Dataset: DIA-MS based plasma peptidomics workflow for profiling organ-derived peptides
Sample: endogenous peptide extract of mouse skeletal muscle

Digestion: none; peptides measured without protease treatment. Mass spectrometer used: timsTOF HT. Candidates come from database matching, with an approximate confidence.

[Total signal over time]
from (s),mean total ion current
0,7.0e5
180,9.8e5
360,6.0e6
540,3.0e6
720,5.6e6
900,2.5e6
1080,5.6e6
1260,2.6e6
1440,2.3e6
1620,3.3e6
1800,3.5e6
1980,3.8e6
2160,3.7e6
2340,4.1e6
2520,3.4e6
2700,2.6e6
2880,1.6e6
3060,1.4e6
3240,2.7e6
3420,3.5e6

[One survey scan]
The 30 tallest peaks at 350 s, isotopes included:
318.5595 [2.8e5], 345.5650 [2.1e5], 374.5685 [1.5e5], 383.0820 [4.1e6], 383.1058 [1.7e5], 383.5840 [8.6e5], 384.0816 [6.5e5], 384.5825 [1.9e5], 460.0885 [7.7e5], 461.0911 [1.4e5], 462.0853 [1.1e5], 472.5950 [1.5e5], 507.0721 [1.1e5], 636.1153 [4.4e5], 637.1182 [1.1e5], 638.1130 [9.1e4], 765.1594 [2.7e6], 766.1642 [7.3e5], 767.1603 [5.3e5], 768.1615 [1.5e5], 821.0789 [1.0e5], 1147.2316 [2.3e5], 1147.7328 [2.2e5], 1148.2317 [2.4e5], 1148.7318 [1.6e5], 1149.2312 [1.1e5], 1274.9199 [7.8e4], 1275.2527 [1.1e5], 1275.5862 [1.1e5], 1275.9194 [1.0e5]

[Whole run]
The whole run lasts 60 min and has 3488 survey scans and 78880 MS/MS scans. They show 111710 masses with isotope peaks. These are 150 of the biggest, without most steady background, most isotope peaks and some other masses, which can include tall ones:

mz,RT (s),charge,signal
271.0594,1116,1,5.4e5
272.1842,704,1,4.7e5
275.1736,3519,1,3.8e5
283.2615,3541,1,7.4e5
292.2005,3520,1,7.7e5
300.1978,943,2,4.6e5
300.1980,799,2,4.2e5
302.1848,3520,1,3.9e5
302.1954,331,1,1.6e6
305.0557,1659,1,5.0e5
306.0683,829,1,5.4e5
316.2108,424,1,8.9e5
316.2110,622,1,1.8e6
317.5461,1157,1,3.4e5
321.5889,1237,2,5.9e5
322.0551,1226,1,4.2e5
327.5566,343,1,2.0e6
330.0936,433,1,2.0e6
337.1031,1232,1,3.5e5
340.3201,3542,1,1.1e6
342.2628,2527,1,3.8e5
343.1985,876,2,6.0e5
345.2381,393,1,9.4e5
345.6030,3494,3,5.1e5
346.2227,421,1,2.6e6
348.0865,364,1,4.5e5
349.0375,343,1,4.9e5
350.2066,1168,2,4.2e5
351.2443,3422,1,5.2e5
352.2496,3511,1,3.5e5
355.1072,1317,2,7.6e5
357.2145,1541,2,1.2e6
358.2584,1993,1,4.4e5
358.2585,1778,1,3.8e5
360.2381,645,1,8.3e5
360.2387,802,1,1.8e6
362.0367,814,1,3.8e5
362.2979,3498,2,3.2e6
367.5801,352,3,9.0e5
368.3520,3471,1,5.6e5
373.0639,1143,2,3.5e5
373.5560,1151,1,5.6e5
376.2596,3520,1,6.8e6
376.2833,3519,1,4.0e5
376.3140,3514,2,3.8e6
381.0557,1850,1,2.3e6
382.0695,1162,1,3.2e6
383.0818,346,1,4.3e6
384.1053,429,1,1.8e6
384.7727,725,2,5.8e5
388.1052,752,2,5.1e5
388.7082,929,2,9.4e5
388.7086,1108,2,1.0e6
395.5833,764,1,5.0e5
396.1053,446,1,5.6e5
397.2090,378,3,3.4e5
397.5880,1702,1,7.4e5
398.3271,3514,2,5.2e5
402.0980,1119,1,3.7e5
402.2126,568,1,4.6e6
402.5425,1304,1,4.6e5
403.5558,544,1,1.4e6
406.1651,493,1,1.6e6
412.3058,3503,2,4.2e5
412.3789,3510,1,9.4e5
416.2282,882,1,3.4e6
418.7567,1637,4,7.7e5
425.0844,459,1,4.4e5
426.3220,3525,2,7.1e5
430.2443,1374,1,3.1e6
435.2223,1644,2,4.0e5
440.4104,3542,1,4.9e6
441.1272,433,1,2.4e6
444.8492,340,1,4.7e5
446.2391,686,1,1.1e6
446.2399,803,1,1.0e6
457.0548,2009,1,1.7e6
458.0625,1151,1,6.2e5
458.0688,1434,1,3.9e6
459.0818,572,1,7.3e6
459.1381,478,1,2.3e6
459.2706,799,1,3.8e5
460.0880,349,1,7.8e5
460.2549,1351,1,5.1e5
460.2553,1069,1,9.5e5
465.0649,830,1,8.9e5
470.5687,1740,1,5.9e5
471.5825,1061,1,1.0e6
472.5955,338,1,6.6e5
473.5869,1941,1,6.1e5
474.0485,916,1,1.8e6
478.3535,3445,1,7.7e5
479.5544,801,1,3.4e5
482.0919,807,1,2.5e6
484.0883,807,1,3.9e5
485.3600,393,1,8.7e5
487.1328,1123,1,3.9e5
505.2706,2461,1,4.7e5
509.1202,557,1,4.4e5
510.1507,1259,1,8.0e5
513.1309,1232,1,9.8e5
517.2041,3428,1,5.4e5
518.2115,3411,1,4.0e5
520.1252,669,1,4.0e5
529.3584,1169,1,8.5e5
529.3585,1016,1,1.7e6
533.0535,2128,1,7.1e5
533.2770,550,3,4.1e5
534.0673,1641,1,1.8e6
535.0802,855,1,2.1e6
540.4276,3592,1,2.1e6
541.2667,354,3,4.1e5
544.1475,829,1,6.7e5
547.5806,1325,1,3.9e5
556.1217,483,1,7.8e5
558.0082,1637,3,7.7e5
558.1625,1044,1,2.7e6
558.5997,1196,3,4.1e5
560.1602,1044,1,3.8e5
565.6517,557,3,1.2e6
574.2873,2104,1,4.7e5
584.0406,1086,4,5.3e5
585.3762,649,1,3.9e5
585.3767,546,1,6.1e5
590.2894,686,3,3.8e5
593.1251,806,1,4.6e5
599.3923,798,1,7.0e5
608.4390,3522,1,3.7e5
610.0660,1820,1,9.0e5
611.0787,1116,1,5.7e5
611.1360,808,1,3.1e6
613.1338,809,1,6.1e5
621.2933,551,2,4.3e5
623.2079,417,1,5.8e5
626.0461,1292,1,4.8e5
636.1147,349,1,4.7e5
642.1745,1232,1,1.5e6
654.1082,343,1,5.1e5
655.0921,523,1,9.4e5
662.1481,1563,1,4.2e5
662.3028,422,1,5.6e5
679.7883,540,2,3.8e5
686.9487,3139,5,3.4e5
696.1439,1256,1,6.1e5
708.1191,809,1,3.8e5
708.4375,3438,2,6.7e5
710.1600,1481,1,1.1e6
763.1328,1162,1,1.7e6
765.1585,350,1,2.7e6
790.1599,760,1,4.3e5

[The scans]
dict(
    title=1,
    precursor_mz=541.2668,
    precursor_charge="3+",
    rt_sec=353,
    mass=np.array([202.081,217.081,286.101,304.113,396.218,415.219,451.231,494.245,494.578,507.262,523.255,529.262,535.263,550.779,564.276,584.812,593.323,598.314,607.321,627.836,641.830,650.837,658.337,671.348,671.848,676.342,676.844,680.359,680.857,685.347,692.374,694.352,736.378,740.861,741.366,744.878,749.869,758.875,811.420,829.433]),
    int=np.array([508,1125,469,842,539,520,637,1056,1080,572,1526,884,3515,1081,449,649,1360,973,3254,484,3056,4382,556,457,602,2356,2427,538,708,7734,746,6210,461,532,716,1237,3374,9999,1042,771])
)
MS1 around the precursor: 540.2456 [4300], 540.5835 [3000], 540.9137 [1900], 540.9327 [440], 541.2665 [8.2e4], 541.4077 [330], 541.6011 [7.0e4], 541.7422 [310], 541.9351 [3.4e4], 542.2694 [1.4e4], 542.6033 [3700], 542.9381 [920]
Interpretation: SNFKSKHPSSISSES (confidence 99%)
Protein: Seminal vesicle secretory protein 5 (Svs5, P30933)
Peak assignments: 202.081: b2, 217.081: y2-H2O, 304.113: y3-H2O, 415.219: b7²⁺, 507.262: b9²⁺, 535.263: p-H2O³⁺, 550.779: b10²⁺, 564.276: b5, 598.314: b11-H2O²⁺, 607.321: b11²⁺, 641.830: b12-H2O²⁺, 650.837: b12²⁺, 685.347: b13-H2O²⁺, 692.374: b6, 694.352: b13²⁺, 749.869: b14-H2O²⁺, 758.875: b14²⁺, 811.420: b7-H2O, 829.433: b7

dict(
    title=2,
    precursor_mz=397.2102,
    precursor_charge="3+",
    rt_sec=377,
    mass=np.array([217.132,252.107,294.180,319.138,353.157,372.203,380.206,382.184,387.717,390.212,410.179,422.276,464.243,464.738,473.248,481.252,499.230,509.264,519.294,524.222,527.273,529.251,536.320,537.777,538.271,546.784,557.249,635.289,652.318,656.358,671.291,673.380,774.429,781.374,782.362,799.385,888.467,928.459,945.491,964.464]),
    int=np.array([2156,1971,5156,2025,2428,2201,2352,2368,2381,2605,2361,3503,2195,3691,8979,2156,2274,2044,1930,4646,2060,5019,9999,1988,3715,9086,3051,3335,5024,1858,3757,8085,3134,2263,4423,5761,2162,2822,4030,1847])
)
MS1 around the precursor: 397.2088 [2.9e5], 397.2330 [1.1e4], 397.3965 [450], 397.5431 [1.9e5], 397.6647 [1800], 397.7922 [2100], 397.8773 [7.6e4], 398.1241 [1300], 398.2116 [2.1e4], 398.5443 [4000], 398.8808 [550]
Interpretation: PFGNTHNKFK (confidence 99%)
Protein: Creatine kinase M-type (Ckm, P07310)
Peak assignments: 217.132: a2, 252.107: internal HN, 294.180: y2, 319.138: b6-NH3²⁺, 353.157: internal NTH, 380.206: internal HNK, 387.717: y6²⁺, 390.212: internal NKF, 410.179: internal GNTH, 422.276: y3, 464.243: y8-H2O²⁺, 464.738: y8-NH3²⁺, 473.248: y8²⁺, 481.252: internal THNK, 499.230: b5-H2O, 519.294: y4-NH3, 527.273: internal HNKF, 536.320: y4, 537.777: y9-H2O²⁺, 538.271: y9-NH3²⁺, 546.784: y9²⁺, 656.358: y5-NH3, 673.380: y5, 774.429: y6, 888.467: y7, 928.459: y8-NH3, 945.491: y8

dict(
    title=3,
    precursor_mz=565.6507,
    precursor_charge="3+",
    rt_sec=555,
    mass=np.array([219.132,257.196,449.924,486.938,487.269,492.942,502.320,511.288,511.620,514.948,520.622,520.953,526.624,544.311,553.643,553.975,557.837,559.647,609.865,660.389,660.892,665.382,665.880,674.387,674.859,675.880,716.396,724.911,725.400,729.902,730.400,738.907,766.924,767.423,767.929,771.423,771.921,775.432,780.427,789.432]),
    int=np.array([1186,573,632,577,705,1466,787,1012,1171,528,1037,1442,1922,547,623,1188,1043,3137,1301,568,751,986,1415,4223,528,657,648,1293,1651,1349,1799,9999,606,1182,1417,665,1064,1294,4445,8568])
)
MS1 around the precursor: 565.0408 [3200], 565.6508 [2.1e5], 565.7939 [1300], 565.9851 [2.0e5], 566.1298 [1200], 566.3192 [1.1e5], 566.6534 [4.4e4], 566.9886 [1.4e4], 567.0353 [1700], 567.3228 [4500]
Interpretation: KKTKEKFLQSEETV (confidence 90%)
Protein: Seminal vesicle secretory protein 4 (Svs4, P18419)
Peak assignments: 219.132: y2, 257.196: b2, 502.320: b8²⁺, 557.837: b9-NH3²⁺, 559.647: p-H2O³⁺, 609.865: b10²⁺, 665.382: b11-H2O²⁺, 665.880: b11-NH3²⁺, 674.387: b11²⁺, 729.902: b12-H2O²⁺, 730.400: b12-NH3²⁺, 738.907: b12²⁺, 780.427: b13-H2O²⁺, 789.432: b13²⁺

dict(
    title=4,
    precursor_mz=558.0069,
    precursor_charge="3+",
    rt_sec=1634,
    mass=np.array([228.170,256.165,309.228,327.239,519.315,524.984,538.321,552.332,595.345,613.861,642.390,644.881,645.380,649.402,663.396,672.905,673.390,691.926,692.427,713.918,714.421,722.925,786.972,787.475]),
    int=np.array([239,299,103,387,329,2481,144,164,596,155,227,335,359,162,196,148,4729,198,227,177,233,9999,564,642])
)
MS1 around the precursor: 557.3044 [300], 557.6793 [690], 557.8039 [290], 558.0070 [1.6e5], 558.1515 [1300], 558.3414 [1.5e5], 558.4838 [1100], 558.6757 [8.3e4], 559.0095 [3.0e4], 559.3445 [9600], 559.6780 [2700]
Interpretation: VKVGVNGFGRIGRLVT (confidence 90%)
Protein: Glyceraldehyde-3-phosphate dehydrogenase (Gapdh, P16858)
Peak assignments: 228.170: b2, 256.165: internal VGV, 309.228: b3-H2O, 327.239: b3, 524.984: y15³⁺, 538.321: y10²⁺, 552.332: p-NH3³⁺, 595.345: y11²⁺, 644.881: y12²⁺, 645.380: y12²⁺ isotope, 673.390: y13²⁺, 713.918: y14-H2O²⁺, 714.421: y14-H2O²⁺ isotope, 722.925: y14²⁺, 786.972: y15²⁺, 787.475: y15²⁺ isotope

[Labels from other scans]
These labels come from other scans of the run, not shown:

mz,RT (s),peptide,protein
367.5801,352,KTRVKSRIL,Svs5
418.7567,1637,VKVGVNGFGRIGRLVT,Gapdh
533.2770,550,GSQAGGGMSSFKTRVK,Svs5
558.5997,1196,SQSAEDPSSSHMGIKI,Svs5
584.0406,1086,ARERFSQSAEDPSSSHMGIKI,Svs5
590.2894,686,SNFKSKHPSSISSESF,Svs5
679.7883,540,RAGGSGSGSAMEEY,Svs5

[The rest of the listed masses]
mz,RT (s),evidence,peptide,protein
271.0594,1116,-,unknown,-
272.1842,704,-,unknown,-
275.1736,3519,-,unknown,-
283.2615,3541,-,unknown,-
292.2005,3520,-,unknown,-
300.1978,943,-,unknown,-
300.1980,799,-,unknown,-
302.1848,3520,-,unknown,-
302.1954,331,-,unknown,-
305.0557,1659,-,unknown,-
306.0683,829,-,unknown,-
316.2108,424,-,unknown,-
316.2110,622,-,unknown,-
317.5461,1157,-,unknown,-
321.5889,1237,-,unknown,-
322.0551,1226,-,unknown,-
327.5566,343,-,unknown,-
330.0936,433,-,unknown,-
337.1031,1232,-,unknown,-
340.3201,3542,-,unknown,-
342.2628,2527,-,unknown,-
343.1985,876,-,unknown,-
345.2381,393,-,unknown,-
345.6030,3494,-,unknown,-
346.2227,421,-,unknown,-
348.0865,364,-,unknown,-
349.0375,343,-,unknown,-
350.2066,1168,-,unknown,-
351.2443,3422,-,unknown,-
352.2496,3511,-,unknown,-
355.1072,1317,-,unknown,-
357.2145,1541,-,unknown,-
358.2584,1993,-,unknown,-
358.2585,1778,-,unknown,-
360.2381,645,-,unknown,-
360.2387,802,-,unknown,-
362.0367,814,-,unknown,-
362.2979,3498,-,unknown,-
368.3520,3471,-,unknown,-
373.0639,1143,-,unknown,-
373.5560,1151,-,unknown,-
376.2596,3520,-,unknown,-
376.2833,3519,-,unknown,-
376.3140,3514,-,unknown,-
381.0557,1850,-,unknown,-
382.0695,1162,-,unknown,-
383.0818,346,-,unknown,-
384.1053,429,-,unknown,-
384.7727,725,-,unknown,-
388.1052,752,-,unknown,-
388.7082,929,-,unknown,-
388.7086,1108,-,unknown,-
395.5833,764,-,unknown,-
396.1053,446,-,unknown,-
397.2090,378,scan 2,PFGNTHNKFK,Ckm
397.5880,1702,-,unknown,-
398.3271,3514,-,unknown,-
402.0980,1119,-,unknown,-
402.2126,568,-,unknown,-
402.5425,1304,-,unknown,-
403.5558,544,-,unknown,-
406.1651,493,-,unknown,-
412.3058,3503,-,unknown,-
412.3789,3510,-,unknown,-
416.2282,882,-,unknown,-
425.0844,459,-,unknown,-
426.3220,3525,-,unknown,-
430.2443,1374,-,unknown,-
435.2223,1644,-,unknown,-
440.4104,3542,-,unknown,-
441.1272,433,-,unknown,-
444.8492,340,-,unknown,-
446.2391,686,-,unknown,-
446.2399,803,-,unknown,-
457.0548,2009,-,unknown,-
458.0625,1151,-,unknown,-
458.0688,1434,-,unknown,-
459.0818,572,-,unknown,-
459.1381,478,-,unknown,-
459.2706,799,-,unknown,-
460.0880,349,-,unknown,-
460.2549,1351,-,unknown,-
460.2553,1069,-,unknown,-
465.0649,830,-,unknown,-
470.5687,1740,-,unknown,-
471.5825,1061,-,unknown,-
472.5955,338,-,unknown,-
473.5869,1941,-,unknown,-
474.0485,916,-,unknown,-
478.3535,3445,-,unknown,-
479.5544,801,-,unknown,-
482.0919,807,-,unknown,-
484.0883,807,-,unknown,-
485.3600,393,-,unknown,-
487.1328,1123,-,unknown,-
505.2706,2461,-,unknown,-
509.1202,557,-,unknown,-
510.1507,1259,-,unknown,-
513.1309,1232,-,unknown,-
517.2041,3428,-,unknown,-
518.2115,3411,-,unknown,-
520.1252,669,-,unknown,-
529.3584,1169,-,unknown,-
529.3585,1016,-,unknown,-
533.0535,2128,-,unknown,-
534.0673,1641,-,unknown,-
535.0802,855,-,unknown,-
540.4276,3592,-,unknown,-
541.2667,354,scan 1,SNFKSKHPSSISSES,Svs5
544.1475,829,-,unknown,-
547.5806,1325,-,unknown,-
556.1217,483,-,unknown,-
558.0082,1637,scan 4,VKVGVNGFGRIGRLVT,Gapdh
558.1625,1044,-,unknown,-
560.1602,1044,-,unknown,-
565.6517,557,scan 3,KKTKEKFLQSEETV,Svs4
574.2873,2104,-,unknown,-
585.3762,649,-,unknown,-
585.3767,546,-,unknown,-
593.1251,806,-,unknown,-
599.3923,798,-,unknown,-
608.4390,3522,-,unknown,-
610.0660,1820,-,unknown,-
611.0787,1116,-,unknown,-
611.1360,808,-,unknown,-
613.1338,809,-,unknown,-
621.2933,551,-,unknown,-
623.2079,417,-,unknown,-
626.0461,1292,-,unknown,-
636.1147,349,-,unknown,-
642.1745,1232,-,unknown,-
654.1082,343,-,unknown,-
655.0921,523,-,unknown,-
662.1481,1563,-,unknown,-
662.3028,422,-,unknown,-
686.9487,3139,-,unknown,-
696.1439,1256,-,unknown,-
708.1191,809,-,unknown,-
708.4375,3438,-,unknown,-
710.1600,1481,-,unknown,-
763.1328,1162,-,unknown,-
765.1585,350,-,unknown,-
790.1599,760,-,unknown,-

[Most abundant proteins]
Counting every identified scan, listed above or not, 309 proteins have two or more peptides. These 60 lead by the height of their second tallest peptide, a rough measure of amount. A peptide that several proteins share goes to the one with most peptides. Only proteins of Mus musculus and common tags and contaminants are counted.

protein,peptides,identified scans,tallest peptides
"Seminal vesicle secretory protein 5 (Svs5, P30933)",266,657,9.0e5 5.3e5 4.1e5
"Seminal vesicle secretory protein 4 (Svs4, P18419)",144,286,1.2e6 2.9e5 2.4e5
"Seminal vesicle secretory protein 6 (Svs6, Q64356)",29,52,2.9e5 2.7e5 7.0e4
"Histone H4 (H4c1, P62806)",17,31,2.7e5 2.5e5 5.4e4
"Svs2 protein (Semg1, Q3B802)",429,780,3.1e5 1.9e5 1.7e5
"Malate dehydrogenase, mitochondrial (Mdh2, P08249)",4,11,1.8e5 1.6e5 5600
"Actin, alpha skeletal muscle (Acta1, P68134)",48,86,1.4e5 1.3e5 3.4e4
"Creatine kinase M-type (Ckm, P07310)",114,224,3.4e5 1.2e5 4.9e4
"Glyceraldehyde-3-phosphate dehydrogenase (Gapdh, P16858)",97,202,7.7e5 1.2e5 1.0e5
"Troponin T, fast skeletal muscle (Tnnt3, Q9QZ47)",39,67,4.6e5 1.2e5 9.3e4
"Troponin I, fast skeletal muscle (Tnni2, P13412)",32,64,2.0e5 9.7e4 7.1e4
"Cathepsin D (Ctsd, P18242)",72,146,2.7e5 8.2e4 7.3e4
"Large ribosomal subunit protein uL13 (Rpl13a, P19253)",4,11,8.1e4 6.9e4 2400
"Parvalbumin alpha (Pvalb, P32848)",45,77,7.1e4 6.4e4 5.4e4
"Small muscular protein (Smpx, Q9DC77)",11,24,1.3e5 6.4e4 3.6e4
"Pyruvate kinase PKM (Pkm, P52480)",18,29,1.2e5 6.3e4 3.6e4
"Albumin (Alb, P07724)",12,25,2.9e5 6.0e4 1.2e4
"Large ribosomal subunit protein eL31 (Rpl31, P62900)",3,8,1.7e5 5.7e4 8800
"Myosin-4 (Myh4, Q5SX39)",83,137,8.3e4 5.4e4 5.1e4
"Myosin regulatory light chain 11 (Myl11, P97457)",18,27,2.5e5 5.2e4 2.6e4
"Vimentin (Vim, P20152)",53,68,6.5e4 5.0e4 4.1e4
"Cytochrome c oxidase subunit 6A2, mitochondrial (Cox6a2, P43023)",9,35,2.9e5 4.8e4 4.0e4
"Myozenin-1 (Myoz1, Q9JK37)",11,14,5.4e4 4.5e4 7900
"Desmin (Des, P31001)",35,55,3.2e5 4.1e4 3.2e4
"Fructose-bisphosphate aldolase A (Aldoa, P05064)",41,60,4.3e4 3.7e4 3.1e4
"Tripeptidyl-peptidase 1 (Tpp1, O89023)",38,68,4.9e4 3.6e4 1.9e4
"Myosin light chain 1/3, skeletal muscle isoform (Myl1, P05977)",28,46,1.2e5 3.5e4 2.9e4
"Histone H2A type 1-B (H2ac4, C0HKE1) (or a close relative)",19,35,5.0e4 3.5e4 2.3e4
"Hemoglobin subunit alpha (Hba, P01942)",11,25,6.5e4 3.5e4 2.2e4
"Cytochrome c oxidase subunit 6C (Cox6c, Q9CPQ1)",5,12,4.5e4 3.2e4 2600
"Heat shock protein beta-1 (Hspb1, P14602)",4,10,4.9e4 3.2e4 3.0e4
Semenoclotin (Q62216),37,84,7.3e4 3.1e4 3.1e4
"Fibrinogen alpha chain (Fga, E9PV24)",13,37,1.4e5 2.9e4 1.7e4
"Mast cell carboxypeptidase A (Cpa3, P15089)",7,11,4.2e4 2.9e4 2.2e4
"L-lactate dehydrogenase A chain (Ldha, P06151)",7,10,4.8e4 2.8e4 4600
"Histone H2A type 2-A (Hist2h2aa1, Q6GSS7) (or a close relative)",11,20,4.1e4 2.7e4 2.7e4
"Cytochrome c1, heme protein, mitochondrial (Cyc1, Q9D0M3)",3,11,5.4e4 2.5e4 8100
"NADH dehydrogenase [ubiquinone] 1 alpha subcomplex subunit 12 (Ndufa12, Q7TMF3)",8,23,2.2e4 2.2e4 1.1e4
"Small ribosomal subunit protein uS17 (Rps11, P62281)",6,13,3.3e4 2.1e4 1.2e4
"Cytochrome b-c1 complex subunit 9 (Uqcr10, Q8R1I1)",5,8,3.5e4 2.0e4 1.6e4
"Calpain-3 (Capn3, Q64691)",2,7,1.3e5 2.0e4
"Glycogen phosphorylase, muscle form (Pygm, Q9WUB3)",20,26,1.3e5 1.9e4 1.9e4
"Histone H2B type 1-C/E/G (H2bc4, Q6ZWY9) (or a close relative)",20,42,1.4e5 1.8e4 1.2e4
"Coiled-coil-helix-coiled-coil-helix domain containing 10 (Chchd10, Q7TNL9)",9,15,3.7e4 1.8e4 1.4e4
"Collagen alpha-1(VI) chain (Col6a1, Q04857)",4,6,2.1e4 1.8e4 1.7e4
"Titin (Ttn, A2ASS6)",59,85,2.0e4 1.7e4 1.1e4
"Phosphoglycerate mutase 2 (Pgam2, O70250)",16,49,2.8e4 1.7e4 8000
"Nebulin (Neb, A0A571BF58)",28,45,2.5e4 1.7e4 1.2e4
"Apolipoprotein A-II (Apoa2, P09813)",7,15,3.0e4 1.7e4 1.2e4
"Myc box-dependent-interacting protein 1 (Bin1, O08539)",6,13,1.7e4 1.7e4 2600
"Seminal vesicle secretory protein 3A (Svs3a, F2Z472)",14,26,4.2e4 1.6e4 5500
"Adenylate kinase isoenzyme 1 (Ak1, Q9R0Y5)",13,25,3.6e4 1.6e4 1.0e4
"Myomesin 2 (Myom2, Q14BI5)",7,12,2.0e4 1.6e4 5100
"Glucose-6-phosphate isomerase (Gpi, P06745)",4,7,6.9e4 1.6e4 1.6e4
"Synemin (Synm, Q70IV5)",14,23,3.2e4 1.5e4 1.5e4
"Tropomyosin alpha-1 chain (Tpm1, P58771)",14,22,6.8e4 1.5e4 1.5e4
"Beta-globin (Hbb-bs, A8DUK4)",10,19,3.1e4 1.5e4 5800
"Asporin (Aspn, Q99MQ4)",7,17,3.5e4 1.5e4 1.4e4
"Cytochrome c oxidase subunit 7C, mitochondrial (Cox7c, P17665)",8,16,1.9e4 1.4e4 6900
"ATP synthase peripheral stalk subunit OSCP, mitochondrial (Atp5po, Q9DB20)",8,15,2.4e4 1.4e4 7300